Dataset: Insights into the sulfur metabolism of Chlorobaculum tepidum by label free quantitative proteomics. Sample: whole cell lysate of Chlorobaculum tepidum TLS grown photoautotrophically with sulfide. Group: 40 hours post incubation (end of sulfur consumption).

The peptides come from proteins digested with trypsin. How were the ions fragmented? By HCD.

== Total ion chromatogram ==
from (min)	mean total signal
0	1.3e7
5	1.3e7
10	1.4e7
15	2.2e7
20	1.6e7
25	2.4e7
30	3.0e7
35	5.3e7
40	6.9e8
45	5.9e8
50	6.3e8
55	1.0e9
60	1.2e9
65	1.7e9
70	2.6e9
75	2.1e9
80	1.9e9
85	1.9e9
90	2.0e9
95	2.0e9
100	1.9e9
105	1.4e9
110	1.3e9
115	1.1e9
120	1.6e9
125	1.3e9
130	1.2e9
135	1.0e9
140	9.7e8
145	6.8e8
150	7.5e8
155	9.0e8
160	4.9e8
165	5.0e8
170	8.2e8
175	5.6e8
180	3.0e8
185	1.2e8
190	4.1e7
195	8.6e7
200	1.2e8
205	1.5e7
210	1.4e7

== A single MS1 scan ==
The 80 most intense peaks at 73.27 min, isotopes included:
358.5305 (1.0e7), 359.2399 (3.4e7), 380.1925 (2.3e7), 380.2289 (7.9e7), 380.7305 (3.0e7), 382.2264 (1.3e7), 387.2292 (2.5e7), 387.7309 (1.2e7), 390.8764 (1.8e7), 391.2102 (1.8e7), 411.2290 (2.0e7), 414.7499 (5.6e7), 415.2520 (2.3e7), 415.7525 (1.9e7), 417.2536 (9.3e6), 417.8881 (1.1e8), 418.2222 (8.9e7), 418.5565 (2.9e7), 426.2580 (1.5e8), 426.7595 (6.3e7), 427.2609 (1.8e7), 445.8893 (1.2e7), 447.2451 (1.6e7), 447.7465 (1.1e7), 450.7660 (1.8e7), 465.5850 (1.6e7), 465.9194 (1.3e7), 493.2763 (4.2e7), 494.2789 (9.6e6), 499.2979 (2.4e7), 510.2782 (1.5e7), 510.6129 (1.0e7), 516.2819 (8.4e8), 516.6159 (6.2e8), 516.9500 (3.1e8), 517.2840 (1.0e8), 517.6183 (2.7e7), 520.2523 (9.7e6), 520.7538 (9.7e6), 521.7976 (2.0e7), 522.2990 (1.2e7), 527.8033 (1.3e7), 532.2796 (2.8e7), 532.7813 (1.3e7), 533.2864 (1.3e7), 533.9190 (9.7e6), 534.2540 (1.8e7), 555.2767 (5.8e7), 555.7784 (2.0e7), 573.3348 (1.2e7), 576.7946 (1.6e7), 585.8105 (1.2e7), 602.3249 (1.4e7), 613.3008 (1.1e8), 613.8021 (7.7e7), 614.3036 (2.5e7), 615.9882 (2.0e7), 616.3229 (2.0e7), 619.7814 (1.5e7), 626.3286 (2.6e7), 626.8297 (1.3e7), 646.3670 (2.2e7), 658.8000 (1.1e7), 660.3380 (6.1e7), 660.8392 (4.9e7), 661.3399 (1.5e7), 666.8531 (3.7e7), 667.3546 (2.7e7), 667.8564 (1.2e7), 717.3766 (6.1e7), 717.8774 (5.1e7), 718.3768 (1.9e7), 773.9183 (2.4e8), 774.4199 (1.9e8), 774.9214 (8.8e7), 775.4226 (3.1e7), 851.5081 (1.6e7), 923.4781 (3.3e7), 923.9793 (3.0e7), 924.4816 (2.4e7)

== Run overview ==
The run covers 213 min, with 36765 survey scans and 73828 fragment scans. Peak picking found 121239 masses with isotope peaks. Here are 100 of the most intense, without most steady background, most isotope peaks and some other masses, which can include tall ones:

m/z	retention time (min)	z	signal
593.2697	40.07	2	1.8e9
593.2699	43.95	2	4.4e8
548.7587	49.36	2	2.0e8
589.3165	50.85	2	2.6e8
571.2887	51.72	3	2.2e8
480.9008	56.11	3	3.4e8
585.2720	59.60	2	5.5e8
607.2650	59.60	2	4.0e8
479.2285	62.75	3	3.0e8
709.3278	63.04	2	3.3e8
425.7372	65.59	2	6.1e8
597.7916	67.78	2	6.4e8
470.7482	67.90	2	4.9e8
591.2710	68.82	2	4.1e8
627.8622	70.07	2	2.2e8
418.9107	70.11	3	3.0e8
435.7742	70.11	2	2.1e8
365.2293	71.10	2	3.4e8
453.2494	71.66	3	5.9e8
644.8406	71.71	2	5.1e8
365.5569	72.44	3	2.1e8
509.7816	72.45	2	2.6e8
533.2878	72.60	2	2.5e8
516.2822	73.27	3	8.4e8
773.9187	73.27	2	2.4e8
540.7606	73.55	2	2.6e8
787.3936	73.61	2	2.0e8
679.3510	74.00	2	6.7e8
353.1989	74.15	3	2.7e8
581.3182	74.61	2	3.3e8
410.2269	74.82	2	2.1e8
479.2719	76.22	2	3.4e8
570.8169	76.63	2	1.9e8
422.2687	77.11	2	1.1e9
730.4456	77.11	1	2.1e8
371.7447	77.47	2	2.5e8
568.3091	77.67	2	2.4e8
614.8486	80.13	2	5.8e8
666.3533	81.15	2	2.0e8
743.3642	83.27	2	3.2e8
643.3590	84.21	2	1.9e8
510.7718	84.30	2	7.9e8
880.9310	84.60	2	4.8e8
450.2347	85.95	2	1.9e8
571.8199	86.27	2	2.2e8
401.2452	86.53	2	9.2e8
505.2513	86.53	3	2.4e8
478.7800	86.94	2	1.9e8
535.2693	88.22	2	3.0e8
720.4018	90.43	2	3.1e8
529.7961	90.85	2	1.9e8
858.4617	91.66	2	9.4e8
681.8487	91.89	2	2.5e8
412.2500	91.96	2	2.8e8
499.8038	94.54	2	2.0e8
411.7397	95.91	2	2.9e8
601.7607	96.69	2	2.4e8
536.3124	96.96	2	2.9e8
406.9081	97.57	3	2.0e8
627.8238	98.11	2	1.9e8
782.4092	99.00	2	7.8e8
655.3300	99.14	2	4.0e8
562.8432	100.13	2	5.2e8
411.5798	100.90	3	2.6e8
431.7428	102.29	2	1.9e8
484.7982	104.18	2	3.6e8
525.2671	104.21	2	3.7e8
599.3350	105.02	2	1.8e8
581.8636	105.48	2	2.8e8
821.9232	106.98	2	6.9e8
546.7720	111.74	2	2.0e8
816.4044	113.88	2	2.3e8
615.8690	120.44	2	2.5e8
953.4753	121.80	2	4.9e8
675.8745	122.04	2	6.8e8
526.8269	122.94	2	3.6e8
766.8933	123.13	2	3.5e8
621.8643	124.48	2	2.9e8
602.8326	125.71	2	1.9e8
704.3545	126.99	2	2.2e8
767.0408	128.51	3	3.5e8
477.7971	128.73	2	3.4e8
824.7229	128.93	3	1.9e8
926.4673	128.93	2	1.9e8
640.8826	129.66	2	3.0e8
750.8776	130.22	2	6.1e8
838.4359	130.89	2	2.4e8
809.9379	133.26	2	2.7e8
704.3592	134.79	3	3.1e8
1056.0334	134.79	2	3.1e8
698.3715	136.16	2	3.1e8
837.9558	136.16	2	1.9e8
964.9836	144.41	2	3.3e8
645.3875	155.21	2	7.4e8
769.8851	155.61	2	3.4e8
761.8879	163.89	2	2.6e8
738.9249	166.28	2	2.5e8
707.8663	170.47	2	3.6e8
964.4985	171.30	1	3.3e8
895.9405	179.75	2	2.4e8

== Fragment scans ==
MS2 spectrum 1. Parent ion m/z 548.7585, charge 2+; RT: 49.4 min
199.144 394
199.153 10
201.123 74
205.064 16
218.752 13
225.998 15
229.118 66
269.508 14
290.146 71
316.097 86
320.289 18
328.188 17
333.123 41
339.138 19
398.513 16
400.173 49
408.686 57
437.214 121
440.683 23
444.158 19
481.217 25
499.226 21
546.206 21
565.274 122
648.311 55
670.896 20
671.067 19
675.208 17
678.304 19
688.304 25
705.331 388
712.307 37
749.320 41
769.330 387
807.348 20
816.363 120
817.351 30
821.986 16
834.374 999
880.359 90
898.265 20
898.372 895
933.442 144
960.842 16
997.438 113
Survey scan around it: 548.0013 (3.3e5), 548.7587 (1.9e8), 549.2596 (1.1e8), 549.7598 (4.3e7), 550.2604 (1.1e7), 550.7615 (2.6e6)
Peak labels:
  290.146 y2 +DR
  437.214 y3 +F
  565.274 y4 +Q
  712.307 y5 +M(+15.99)
  769.330 y6 +G
  898.372 y7 +E
  997.438 y8 +V
  499.226 y8++
  199.144 b2 +VV
  328.188 b3 +E
  648.311 y5-CH4SO
  705.331 y6-CH4SO
  834.374 y7-CH4SO
  880.359 y7-H2O
  440.683 y7-H2O++
  933.442 y8-CH4SO
  201.123 internal VE-CO
  205.064 internal GM(+15.99)
  229.118 internal VE
  333.123 internal GM(+15.99)Q
Matches:
1) VVEGM(+15.99)QFDR	99%
Protein: Chaperonin GroEL (groEL, Q8KF02)

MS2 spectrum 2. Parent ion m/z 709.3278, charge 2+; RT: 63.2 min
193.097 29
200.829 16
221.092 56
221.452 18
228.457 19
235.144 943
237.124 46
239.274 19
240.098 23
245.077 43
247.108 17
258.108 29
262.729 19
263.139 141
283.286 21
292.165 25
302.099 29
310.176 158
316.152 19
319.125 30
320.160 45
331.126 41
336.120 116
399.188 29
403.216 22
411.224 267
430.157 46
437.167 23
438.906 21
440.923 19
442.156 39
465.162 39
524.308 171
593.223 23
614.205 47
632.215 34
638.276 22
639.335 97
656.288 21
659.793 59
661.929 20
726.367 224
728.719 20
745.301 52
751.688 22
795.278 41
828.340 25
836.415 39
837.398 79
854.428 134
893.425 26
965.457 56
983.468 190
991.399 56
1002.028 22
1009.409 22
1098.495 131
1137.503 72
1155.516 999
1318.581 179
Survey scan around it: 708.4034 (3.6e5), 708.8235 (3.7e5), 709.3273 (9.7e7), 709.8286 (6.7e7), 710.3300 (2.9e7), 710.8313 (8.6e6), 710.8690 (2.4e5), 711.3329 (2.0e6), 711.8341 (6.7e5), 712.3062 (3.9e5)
Peak labels:
  310.176 y2 +YK
  411.224 y3 +T
  524.308 y4 +I
  639.335 y5 +D
  726.367 y6 +S
  854.428 y7 +Q
  983.468 y8 +E
  1098.495 y9 +D
  1155.516 y10 +G
  1318.581 y11 +Y
  659.793 y11++
  263.139 b2 +VY
  320.160 b3 +G
  836.415 y7-H2O
  837.398 y7-NH3
  965.457 y8-H2O
  1137.503 y10-H2O
  235.144 a2
  292.165 a3
  193.097 internal YG-CO
  221.092 internal YG
  240.098 internal EQ-H2O
  245.077 internal DE
  258.108 internal EQ
  302.099 internal GDE
  316.152 internal SDI
  331.126 internal QSD
  336.120 internal YGD
  430.157 internal GDEQ
  465.162 internal YGDE
Matches:
1) VYGDEQSDITYK	99%
Protein: Outer membrane protein OmpH (ompH, Q8KFR8)

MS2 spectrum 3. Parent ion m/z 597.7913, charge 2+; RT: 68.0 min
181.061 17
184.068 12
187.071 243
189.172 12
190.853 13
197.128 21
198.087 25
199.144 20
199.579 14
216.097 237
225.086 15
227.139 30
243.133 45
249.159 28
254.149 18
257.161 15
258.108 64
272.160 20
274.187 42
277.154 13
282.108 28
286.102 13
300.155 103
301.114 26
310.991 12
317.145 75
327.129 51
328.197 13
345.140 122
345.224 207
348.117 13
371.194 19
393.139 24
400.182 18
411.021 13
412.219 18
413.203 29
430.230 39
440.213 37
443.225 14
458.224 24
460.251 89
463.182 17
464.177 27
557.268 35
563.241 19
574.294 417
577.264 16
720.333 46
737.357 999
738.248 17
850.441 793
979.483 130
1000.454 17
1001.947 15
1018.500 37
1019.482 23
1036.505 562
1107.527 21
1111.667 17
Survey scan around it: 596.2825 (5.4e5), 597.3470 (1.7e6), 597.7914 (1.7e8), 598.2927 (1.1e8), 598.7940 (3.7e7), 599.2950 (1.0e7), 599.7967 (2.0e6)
Peak labels:
  274.187 y2 +VR
  345.224 y3 +A
  460.251 y4 +D
  574.294 y5 +N
  737.357 y6 +Y
  850.441 y7 +L
  979.483 y8 +E
  1036.505 y9 +G
  216.097 b3 +SAG
  345.140 b4 +E
  458.224 b5 +L
  257.161 y2-NH3
  328.197 y3-NH3
  443.225 y4-NH3
  557.268 y5-NH3
  720.333 y6-NH3
  1018.500 y9-H2O
  1019.482 y9-NH3
  198.087 b3-H2O
  327.129 b4-H2O
  440.213 b5-H2O
  317.145 a4
  430.230 a5
  187.071 internal GE
  243.133 internal EL
  249.159 internal LY-CO
  258.108 internal AGE
  277.154 internal LY
  300.155 internal GEL
  301.114 internal NDA
  371.194 internal AGEL
  393.139 internal YND
  400.182 internal NDAV
  464.177 internal YNDA
Matches:
1) SAGELYNDAVR	99%
Protein: Chlorosome protein C (csmC, Q46367)

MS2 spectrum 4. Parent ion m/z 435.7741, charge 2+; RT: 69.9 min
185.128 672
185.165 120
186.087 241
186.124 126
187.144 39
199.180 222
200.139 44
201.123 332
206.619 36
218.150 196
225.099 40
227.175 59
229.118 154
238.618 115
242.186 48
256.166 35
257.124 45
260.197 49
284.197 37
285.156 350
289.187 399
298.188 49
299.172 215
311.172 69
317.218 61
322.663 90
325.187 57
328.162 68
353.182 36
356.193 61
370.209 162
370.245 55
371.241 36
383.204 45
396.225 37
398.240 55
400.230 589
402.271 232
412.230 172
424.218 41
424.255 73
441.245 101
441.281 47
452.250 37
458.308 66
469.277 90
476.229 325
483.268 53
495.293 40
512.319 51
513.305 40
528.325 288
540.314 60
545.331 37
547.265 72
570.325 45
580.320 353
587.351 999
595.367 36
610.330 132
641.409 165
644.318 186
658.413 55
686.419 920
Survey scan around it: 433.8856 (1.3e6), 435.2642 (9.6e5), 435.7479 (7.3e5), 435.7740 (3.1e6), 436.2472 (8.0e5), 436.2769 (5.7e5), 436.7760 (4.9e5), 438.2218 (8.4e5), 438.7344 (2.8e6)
Peak labels:
  218.150 y2 +AK
  289.187 y3 +A
  402.271 y4 +I
  587.351 y6 +GQ
  686.419 y7 +V
  185.128 b2 +AL
  284.197 b3 +V
  469.277 b5 +GQ
  200.139 y2-H2O
  201.123 y2-NH3
  513.305 y5-NH3
  570.325 y6-NH3
  452.250 b5-NH3
  441.281 a5
  186.087 internal GQ
  256.166 internal IAA
  285.156 internal VGQ
  299.172 internal GQI
  370.209 internal GQIA
  398.240 internal LVGQ
Matches:
1) ALVGQIAAK	99%
Protein: Large ribosomal subunit protein uL6 (rplF, Q8KAI6)

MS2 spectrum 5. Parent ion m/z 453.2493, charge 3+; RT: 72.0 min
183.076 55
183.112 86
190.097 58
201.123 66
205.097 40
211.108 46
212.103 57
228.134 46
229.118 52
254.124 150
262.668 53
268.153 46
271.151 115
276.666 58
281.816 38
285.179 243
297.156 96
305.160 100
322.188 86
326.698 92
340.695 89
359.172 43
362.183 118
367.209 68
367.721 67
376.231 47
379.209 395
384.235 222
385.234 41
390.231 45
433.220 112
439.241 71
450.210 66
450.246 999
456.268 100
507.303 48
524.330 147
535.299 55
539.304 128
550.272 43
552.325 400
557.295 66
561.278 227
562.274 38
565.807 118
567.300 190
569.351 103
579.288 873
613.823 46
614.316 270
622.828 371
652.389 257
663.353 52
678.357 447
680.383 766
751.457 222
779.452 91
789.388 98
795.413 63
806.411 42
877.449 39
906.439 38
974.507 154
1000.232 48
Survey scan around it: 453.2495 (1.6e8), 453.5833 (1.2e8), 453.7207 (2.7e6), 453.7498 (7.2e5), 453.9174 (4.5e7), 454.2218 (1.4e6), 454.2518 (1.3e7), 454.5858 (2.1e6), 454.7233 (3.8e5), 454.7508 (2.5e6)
Peak labels:
  322.188 y2 +FR
  379.209 y3 +G
  450.246 y4 +A
  579.288 y5 +E
  678.357 y6 +V
  806.411 y7 +Q
  877.449 y8 +A
  974.507 y9 +P
  565.807 y10++ +R
  622.828 y11++ +N
  228.134 b2 +LN
  384.235 b3 +R
  552.325 b5 +PA
  276.666 b5++
  680.383 b6 +Q
  340.695 b6++
  779.452 b7 +V
  390.231 b7++
  305.160 y2-NH3
  362.183 y3-NH3
  433.220 y4-NH3
  561.278 y5-H2O
  789.388 y7-NH3
  557.295 y10-NH3++
  613.823 y11-H2O++
  614.316 y11-NH3++
  211.108 b2-NH3
  367.209 b3-NH3
  535.299 b5-NH3
  268.153 b5-NH3++
  663.353 b6-NH3
  524.330 a5
  652.389 a6
  751.457 a7
  201.123 internal VE-CO
  205.097 internal GF
  229.118 internal VE
  271.151 internal NR
  297.156 internal PAQ
  439.241 internal NRPA
Matches:
1) LNRPAQVEAGFR	99%
Protein: Bacteriochlorophyll a protein (fmoA, Q46393)

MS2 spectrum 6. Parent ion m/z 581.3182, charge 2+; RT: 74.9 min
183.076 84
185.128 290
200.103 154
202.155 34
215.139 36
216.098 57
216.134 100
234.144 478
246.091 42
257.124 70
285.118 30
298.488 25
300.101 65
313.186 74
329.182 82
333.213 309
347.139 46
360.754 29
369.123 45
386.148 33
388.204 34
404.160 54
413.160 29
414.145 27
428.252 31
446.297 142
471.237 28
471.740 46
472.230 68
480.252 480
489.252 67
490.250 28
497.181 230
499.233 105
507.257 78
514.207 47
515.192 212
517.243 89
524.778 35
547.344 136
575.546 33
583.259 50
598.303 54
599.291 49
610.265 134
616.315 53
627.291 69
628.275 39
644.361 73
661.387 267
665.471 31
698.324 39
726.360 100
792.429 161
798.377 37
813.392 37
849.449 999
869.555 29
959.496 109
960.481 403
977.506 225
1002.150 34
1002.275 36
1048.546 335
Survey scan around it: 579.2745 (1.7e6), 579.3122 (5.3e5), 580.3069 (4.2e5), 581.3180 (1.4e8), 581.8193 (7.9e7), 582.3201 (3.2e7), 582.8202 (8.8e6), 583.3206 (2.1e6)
Peak labels:
  234.144 y2 +SK
  333.213 y3 +V
  446.297 y4 +L
  547.344 y5 +T
  661.387 y6 +N
  792.429 y7 +M
  849.449 y8 +G
  977.506 y9 +Q
  489.252 y9++
  1048.546 y10 +A
  524.778 y10++
  185.128 b2 +IA
  313.186 b3 +Q
  216.134 y2-H2O
  644.361 y6-NH3
  388.204 y7-NH3++
  959.496 y9-H2O
  960.481 y9-NH3
  480.252 y9-H2O++
  698.324 b7-H2O
  200.103 internal AQ
  215.139 internal TL
  216.098 internal NT
  246.091 internal MN
  257.124 internal AQG
  329.182 internal NTL
  347.139 internal MNT
  404.160 internal GMNT
  428.252 internal NTLV
Matches:
1) IAQGMNTLVSK	99%
Protein: Cytochrome c-555 (CT0075, Q8KG93)

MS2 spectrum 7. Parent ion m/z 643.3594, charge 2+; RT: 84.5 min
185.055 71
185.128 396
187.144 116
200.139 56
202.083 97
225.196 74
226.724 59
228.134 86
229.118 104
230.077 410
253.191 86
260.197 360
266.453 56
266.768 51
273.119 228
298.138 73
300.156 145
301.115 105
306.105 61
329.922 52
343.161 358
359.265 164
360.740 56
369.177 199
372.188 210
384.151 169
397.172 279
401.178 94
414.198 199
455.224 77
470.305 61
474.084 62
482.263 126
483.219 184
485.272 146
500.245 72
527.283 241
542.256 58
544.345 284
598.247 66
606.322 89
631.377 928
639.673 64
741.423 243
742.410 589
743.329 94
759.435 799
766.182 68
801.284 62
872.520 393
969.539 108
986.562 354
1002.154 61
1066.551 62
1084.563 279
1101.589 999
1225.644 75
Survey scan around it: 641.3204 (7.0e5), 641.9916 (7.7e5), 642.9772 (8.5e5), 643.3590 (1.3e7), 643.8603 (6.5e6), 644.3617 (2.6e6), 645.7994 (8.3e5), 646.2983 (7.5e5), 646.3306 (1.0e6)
Peak labels:
  260.197 y2 +LK
  359.265 y3 +V
  544.345 y5 +GQ
  631.377 y6 +S
  759.435 y7 +Q
  872.520 y8 +L
  986.562 y9 +N
  1101.589 y10 +D
  185.128 b2 +AI
  300.156 b3 +D
  414.198 b4 +N
  527.283 b5 +L
  741.423 y7-H2O
  742.410 y7-NH3
  969.539 y9-NH3
  485.272 y9-NH3++
  1084.563 y10-NH3
  397.172 b4-NH3
  200.139 internal NL-CO
  202.083 internal DN-CO
  228.134 internal NL
  229.118 internal ID
  230.077 internal DN
  273.119 internal QSG
  343.161 internal IDN
  372.188 internal SGQV
  401.178 internal QSGQ
Matches:
1) AIDNLQSGQVLK	99%
Protein: UPF0033 domain-containing protein (CT0847, Q8KE43)

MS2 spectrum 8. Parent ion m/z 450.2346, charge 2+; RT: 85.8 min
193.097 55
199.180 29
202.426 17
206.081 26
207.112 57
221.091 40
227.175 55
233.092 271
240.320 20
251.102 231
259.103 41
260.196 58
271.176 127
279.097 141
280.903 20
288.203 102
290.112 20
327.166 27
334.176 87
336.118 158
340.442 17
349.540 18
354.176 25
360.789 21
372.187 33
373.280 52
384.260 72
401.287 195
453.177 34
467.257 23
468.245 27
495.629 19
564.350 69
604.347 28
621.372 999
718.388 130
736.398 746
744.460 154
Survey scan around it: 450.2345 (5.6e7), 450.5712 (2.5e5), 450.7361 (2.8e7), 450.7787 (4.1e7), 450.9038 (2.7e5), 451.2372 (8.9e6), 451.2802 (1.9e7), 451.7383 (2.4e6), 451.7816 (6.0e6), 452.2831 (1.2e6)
Peak labels:
  288.203 y2 +LR
  401.287 y3 +L
  564.350 y4 +Y
  621.372 y5 +G
  736.398 y6 +D
  279.097 b2 +YD
  336.118 b3 +G
  271.176 y2-NH3
  384.260 y3-NH3
  604.347 y5-NH3
  718.388 y6-H2O
  251.102 a2
  193.097 internal GY-CO
  199.180 internal LL-CO
  221.091 internal GY
  227.175 internal LL
  334.176 internal GYL
Matches:
1) YDGYLLR	99%
Protein: Uncharacterized protein (CT1804, Q8KBI3)

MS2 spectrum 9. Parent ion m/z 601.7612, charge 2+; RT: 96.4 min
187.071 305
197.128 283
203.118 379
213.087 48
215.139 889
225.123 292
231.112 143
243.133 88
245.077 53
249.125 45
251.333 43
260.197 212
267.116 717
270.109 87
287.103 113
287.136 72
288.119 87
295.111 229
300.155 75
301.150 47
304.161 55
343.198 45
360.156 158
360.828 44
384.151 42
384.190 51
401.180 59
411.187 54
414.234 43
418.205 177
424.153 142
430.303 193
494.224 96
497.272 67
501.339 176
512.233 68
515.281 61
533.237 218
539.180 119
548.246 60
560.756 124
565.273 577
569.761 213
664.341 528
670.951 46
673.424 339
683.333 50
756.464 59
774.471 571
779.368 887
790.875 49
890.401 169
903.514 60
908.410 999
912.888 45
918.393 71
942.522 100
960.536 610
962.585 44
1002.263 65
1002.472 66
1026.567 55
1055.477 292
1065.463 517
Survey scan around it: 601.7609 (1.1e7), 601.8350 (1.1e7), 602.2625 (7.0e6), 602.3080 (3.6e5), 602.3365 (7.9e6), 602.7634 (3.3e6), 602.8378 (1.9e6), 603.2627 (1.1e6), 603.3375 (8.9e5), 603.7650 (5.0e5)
Peak labels:
  304.161 y2 +ER
  418.205 y3 +N
  565.273 y4 +F
  664.341 y5 +V
  779.368 y6 +D
  908.410 y7 +E
  1055.477 y8 +F
  295.111 b2 +M(+15.99)F
  424.153 b3 +E
  539.180 b4 +D
  287.136 y2-NH3
  401.180 y3-NH3
  548.246 y4-NH3
  890.401 y7-H2O
  231.112 b2-CH4SO
  360.156 b3-CH4SO
  267.116 a2
  569.761 precursor-CH4SO++
  245.077 internal ED
Matches:
1) M(+15.99)FEDVFNER	99%
Protein: Heat shock protein, Hsp20 family (CT1970, Q8KB28)
Probably co-isolated: ELGETATAGILK, 2+, precursor 601.84. Ions: b2 243.133, y2 260.197, b3 300.155, y4 430.303, y5 501.339, y7 673.424, y8 774.471, y9 903.514, y10 960.536

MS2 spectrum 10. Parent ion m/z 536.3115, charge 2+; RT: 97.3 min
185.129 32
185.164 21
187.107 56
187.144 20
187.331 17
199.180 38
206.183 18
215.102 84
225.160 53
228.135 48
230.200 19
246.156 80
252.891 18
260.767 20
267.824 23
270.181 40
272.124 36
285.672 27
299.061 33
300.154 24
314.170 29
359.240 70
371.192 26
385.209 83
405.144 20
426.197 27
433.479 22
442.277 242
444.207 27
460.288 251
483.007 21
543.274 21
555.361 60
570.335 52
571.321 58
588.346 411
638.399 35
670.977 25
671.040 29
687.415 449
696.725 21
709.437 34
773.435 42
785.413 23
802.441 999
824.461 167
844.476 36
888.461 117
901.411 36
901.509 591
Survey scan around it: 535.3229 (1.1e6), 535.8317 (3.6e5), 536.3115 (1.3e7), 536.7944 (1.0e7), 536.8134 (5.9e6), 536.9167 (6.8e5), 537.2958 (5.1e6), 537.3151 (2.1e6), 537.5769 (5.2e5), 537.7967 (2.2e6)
Peak labels:
  246.156 y2 +AR
  359.240 y3 +I
  460.288 y4 +T
  588.346 y5 +Q
  687.415 y6 +V
  802.441 y7 +D
  901.509 y8 +V
  270.181 b3 +GIV
  385.209 b4 +D
  442.277 y4-H2O
  570.335 y5-H2O
  571.321 y5-NH3
  285.672 y5-H2O++
  785.413 y7-NH3
  187.107 internal VD-CO
  215.102 internal VD
  228.135 internal VQ
  314.170 internal VDV
  444.207 internal DVQT
Matches:
1) GIVDVQTIAR	99%
Protein: S-adenosylmethionine synthase (metK, Q8KEG7)
Probably co-isolated: AIDAM(+15.99)IPIGR, 2+, precursor 536.79. Ions: b2 185.129, b3 300.154, b4 371.192, y5 555.361, y7 773.435, y8 888.461

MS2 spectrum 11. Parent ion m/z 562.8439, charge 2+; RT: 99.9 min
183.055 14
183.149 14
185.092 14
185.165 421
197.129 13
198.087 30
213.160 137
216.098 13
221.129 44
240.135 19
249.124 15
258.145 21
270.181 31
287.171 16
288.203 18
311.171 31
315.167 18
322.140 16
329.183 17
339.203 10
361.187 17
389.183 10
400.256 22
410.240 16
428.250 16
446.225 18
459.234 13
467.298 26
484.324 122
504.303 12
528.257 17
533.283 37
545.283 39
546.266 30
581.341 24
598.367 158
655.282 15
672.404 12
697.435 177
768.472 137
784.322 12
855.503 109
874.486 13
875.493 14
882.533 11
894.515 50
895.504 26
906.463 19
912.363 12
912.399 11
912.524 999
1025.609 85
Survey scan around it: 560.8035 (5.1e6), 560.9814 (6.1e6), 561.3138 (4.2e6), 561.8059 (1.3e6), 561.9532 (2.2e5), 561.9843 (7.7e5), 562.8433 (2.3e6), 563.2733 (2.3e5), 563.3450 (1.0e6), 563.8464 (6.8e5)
Peak labels:
  288.203 y2 +LR
  484.324 y4 +PV
  598.367 y5 +N
  697.435 y6 +V
  768.472 y7 +A
  855.503 y8 +S
  912.524 y9 +G
  1025.609 y10 +L
  213.160 b2 +VL
  270.181 b3 +G
  428.250 b5 +SA
  467.298 y4-NH3
  581.341 y5-NH3
  894.515 y9-H2O
  895.504 y9-NH3
  504.303 y10-H2O++
  339.203 b4-H2O
  410.240 b5-H2O
  185.165 a2
  400.256 a5
  197.129 internal PV
  198.087 internal GSA-H2O
  216.098 internal GSA
  240.135 internal LGS-H2O
  258.145 internal LGS
  311.171 internal VNP
  315.167 internal GSAV
  329.183 internal LGSA
Matches:
1) VLGSAVNPVLR	99%
Protein: Isocitrate dehydrogenase [NADP] (icd, Q8KFH5)

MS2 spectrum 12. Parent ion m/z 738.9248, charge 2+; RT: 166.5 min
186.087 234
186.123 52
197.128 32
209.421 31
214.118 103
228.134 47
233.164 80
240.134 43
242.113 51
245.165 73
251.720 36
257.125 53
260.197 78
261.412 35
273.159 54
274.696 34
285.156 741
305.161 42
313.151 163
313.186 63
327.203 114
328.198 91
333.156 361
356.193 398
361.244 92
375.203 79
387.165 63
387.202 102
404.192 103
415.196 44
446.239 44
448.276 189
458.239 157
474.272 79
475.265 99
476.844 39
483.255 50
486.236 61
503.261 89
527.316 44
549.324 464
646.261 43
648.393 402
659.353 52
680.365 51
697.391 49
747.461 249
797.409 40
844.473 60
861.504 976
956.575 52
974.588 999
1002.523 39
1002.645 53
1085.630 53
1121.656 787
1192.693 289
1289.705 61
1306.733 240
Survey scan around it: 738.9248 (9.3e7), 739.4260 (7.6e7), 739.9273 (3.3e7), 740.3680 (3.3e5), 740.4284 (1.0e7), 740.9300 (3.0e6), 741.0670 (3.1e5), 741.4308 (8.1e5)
Peak labels:
  260.197 y2 +LK
  361.244 y3 +T
  448.276 y4 +S
  549.324 y5 +T
  648.393 y6 +V
  747.461 y7 +V
  861.504 y8 +N
  974.588 y9 +I
  1121.656 y10 +F
  1192.693 y11 +A
  1306.733 y12 +N
  285.156 b3 +AVN
  356.193 b4 +A
  503.261 b5 +F
  844.473 y8-NH3
  956.575 y9-H2O
  1289.705 y12-NH3
  486.236 b5-NH3
  328.198 a4
  475.265 a5
  186.087 internal NA
  186.123 internal VN-CO
  214.118 internal VN
  228.134 internal IN
  313.186 internal NVV
  327.203 internal INV
  333.156 internal NAF
  375.203 internal FIN
  446.239 internal NAFI
  474.272 internal FINV
Matches:
1) AVNAFINVVTSTLK	99%
Protein: DNA-binding protein HU-beta (hupB, Q8KG10)

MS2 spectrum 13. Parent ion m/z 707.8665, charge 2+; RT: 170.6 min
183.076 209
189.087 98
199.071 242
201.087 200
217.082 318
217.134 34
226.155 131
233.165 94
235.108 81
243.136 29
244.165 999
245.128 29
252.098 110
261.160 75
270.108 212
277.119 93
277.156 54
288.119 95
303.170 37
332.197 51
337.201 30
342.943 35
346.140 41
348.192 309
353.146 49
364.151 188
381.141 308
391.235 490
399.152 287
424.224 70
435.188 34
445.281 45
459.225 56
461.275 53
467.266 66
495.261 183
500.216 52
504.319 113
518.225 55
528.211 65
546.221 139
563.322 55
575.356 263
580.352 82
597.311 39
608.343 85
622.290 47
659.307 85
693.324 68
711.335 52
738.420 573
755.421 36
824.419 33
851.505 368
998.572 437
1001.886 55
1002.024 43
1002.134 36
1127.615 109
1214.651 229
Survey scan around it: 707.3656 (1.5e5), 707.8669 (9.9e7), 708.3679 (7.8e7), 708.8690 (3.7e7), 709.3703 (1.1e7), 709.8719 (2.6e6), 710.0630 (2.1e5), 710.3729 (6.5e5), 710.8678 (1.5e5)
Peak labels:
  244.165 y2 +PK
  391.235 y3 +F
  504.319 y4 +L
  575.356 y5 +A
  738.420 y6 +Y
  851.505 y7 +L
  998.572 y8 +F
  1127.615 y9 +E
  1214.651 y10 +S
  201.087 b2 +EA
  288.119 b3 +S
  226.155 y2-H2O
  183.076 b2-H2O
  270.108 b3-H2O
  399.152 b4-H2O
  546.221 b5-H2O
  659.307 b6-H2O
  189.087 internal SE-CO
  199.071 internal SE-H2O
  217.082 internal SE
  217.134 internal FP-CO
  233.165 internal FL-CO
  235.108 internal YA
  245.128 internal FP
  261.160 internal FL
  277.119 internal EF
  277.156 internal LY
  332.197 internal ALF
  346.140 internal SEF-H2O
  348.192 internal LYA
  364.151 internal SEF
  424.224 internal FLY
  435.188 internal ASEF
  461.275 internal LYAL
  495.261 internal FLYA
Matches:
1) EASEFLYALFPK	99%
Protein: Sulfite reductase, dissimilatory-type, gamma subunit (dsrC-1, Q8K5F4)

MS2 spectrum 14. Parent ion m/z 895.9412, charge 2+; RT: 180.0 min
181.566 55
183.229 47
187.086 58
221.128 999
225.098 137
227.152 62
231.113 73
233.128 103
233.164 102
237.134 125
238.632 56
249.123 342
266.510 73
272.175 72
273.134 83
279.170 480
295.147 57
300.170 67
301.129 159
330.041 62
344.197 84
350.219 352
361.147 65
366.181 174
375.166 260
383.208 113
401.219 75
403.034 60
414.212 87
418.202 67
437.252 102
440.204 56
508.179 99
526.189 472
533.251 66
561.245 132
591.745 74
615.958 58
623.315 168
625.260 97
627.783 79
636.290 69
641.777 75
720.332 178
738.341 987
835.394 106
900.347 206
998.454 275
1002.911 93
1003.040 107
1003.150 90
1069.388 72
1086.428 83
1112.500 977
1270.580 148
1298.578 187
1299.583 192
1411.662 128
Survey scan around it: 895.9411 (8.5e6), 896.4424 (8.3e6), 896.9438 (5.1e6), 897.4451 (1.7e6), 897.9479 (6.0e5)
Peak labels:
  279.170 y2 +FI
  350.219 b3 +IVH
  437.252 b4 +S
  623.315 b6 +GE
  738.341 b7 +D
  835.394 b8 +P
  418.202 b8++
  998.454 b9 +Y
  1112.500 b10 +N
  1298.578 b11 +W
  1411.662 b12 +L
  720.332 b7-H2O
  1270.580 a11
  221.128 internal TF-CO
  225.098 internal HS
  231.113 internal TF-H2O
  237.134 internal VH
  249.123 internal TF
  272.175 internal WL-CO
  273.134 internal NW-CO
  300.170 internal WL
  301.129 internal NW
  375.166 internal PYN
  383.208 internal WLT-H2O
  401.219 internal WLT
  414.212 internal NWL
  561.245 internal PYNW
  1299.583 b11 isotope
Matches:
1) IVHSGEDPYNWLTFI	99%
Protein: Branched-chain-amino-acid aminotransferase (ilvE, Q8KC21)

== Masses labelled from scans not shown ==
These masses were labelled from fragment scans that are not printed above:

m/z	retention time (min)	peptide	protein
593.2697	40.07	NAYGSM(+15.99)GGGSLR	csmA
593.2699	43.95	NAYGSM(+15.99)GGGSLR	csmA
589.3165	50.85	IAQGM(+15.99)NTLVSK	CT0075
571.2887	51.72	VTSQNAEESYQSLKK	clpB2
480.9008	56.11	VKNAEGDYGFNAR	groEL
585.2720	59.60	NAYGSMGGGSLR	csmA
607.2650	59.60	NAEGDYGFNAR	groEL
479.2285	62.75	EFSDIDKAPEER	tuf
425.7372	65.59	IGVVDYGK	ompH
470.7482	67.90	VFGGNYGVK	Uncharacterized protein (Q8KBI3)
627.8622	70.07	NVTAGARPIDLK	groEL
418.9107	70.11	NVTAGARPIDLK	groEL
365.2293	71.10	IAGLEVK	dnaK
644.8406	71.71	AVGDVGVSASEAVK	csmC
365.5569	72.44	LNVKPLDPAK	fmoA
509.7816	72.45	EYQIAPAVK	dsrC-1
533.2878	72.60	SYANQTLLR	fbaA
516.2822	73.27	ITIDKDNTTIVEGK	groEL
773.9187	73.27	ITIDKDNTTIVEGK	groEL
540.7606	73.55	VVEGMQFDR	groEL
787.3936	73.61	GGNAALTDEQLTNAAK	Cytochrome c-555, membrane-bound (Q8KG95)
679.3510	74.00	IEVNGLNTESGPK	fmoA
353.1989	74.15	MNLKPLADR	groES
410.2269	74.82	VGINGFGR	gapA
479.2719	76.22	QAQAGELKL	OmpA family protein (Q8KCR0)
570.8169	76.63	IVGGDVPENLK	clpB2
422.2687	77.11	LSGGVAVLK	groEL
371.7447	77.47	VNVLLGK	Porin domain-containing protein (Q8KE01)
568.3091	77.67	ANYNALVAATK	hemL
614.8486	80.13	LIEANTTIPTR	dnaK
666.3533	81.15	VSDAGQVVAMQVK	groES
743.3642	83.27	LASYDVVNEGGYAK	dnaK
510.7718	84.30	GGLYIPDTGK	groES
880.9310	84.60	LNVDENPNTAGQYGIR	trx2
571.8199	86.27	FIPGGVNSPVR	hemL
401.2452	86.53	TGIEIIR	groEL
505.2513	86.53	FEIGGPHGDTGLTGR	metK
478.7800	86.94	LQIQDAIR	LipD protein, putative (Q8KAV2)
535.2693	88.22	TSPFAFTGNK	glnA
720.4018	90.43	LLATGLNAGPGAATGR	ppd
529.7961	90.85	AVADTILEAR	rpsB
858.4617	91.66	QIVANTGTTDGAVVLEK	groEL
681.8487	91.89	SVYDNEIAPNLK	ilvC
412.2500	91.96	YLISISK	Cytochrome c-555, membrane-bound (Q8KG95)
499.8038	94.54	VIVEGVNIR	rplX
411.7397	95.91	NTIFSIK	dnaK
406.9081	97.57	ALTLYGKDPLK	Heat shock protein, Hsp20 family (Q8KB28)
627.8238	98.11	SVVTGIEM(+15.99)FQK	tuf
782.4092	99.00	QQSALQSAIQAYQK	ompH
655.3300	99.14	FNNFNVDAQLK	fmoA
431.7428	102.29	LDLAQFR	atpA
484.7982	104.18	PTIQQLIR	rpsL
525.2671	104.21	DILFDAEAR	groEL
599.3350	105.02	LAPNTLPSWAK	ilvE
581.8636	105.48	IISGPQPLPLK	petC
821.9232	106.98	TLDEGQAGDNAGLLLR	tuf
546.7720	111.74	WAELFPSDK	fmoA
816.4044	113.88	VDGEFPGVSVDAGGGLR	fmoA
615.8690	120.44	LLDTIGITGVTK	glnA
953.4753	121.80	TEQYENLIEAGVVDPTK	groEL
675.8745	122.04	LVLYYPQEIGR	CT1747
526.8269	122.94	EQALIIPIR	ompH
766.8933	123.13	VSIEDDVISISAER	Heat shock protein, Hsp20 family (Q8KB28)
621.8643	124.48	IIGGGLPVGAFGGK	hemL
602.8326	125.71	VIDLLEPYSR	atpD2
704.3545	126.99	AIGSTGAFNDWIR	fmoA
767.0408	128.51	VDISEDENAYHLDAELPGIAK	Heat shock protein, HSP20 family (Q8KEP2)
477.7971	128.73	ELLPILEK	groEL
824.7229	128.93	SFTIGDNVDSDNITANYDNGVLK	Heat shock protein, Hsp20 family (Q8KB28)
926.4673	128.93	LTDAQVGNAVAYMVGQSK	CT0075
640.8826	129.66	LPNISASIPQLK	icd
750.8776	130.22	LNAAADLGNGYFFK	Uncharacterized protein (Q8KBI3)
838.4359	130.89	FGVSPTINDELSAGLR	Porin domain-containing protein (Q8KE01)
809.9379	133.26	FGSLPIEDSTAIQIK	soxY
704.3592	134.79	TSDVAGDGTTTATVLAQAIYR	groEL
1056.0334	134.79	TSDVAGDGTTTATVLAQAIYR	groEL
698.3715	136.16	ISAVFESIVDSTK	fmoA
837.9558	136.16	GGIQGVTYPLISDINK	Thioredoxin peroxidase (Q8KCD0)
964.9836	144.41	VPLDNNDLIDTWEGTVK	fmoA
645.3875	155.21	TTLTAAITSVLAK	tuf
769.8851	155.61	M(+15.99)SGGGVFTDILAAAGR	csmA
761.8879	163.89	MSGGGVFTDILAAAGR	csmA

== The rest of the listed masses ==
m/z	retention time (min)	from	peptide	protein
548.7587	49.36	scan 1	VVEGM(+15.99)QFDR	groEL
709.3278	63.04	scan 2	VYGDEQSDITYK	ompH
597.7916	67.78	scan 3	SAGELYNDAVR	csmC
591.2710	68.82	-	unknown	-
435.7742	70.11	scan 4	ALVGQIAAK	rplF
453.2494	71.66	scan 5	LNRPAQVEAGFR	fmoA
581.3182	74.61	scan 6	IAQGMNTLVSK	CT0075
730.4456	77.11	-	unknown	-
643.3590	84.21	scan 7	AIDNLQSGQVLK	UPF0033 domain-containing protein (Q8KE43)
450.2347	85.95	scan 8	YDGYLLR	Uncharacterized protein (Q8KBI3)
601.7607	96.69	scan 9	M(+15.99)FEDVFNER	Heat shock protein, Hsp20 family (Q8KB28)
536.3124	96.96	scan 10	GIVDVQTIAR	metK
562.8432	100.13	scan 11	VLGSAVNPVLR	icd
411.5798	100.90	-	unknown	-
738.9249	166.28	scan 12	AVNAFINVVTSTLK	hupB
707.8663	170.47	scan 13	EASEFLYALFPK	dsrC-1
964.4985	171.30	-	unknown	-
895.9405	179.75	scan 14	IVHSGEDPYNWLTFI	ilvE

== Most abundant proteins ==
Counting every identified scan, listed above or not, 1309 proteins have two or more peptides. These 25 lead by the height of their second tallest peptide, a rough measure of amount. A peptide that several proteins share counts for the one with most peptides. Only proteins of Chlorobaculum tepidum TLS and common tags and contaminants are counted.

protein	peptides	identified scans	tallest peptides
Chaperonin GroEL (groEL, Q8KF02)	127	748	1.1e9 9.4e8 9.2e8
Elongation factor Tu (tuf, Q8KAH0)	46	249	7.4e8 6.9e8 3.0e8
Outer membrane protein OmpH (ompH, Q8KFR8)	17	157	7.8e8 6.1e8 3.6e8
Bacteriochlorophyll a protein (fmoA, Q46393)	65	371	6.7e8 5.9e8 4.0e8
Chlorosome protein C (csmC, Q46367)	9	24	6.4e8 5.1e8 1.3e7
Uncharacterized protein (CT1804, Q8KBI3)	33	184	6.1e8 4.9e8 1.9e8
Chaperone protein DnaK (dnaK, Q8KEP3)	69	289	5.8e8 3.4e8 3.2e8
Bacteriochlorophyll c-binding protein (csmA, P0A314)	14	264	1.8e9 3.4e8 7.7e7
Isocitrate dehydrogenase [NADP] (icd, Q8KFH5)	66	444	5.2e8 3.0e8 1.5e8
Co-chaperonin GroES (groES, Q8KF03)	23	194	7.9e8 2.7e8 2.0e8
Sulfite reductase, dissimilatory-type, gamma subunit (dsrC-1, Q8K5F4)	9	56	3.6e8 2.6e8 9.1e7
Glutamine synthetase (glnA, Q8KCK4)	66	292	3.0e8 2.5e8 1.4e8
Glutamate-1-semialdehyde 2,1-aminomutase (hemL, Q8KAQ7)	30	211	2.9e8 2.4e8 2.2e8
Heat shock protein, Hsp20 family (CT1970, Q8KB28)	28	189	3.5e8 2.4e8 2.0e8
S-adenosylmethionine synthase (metK, Q8KEG7)	44	109	2.9e8 2.4e8 1.2e8
Porin domain-containing protein (CT0893, Q8KE01)	39	91	2.5e8 2.4e8 1.5e8
Cytochrome c-555, membrane-bound (CT0073, Q8KG95)	13	69	2.8e8 2.0e8 5.4e7
Cytochrome c-555 (CT0075, Q8KG93)	6	105	3.3e8 1.9e8 6.1e6
Probable chaperone protein ClpB 2 (clpB2, Q8KA87)	42	93	2.2e8 1.9e8 1.6e8
Pyruvate, phosphate dikinase (ppd, Q8KBV0)	79	335	3.1e8 1.8e8 1.1e8
ATP synthase subunit beta 2 (atpD2, Q8KAC9)	51	262	1.9e8 1.8e8 1.6e8
ATP synthase subunit alpha (atpA, Q8KAW8)	44	177	1.9e8 1.8e8 1.5e8
Glyceraldehyde-3-phosphate dehydrogenase (gapA, Q8KCE2)	18	91	2.1e8 1.8e8 1.5e8
Branched-chain-amino-acid aminotransferase (ilvE, Q8KC21)	21	88	2.4e8 1.8e8 1.3e8
Large ribosomal subunit protein uL2 (rplB, Q8KAH5)	22	90	1.8e8 1.6e8 1.2e8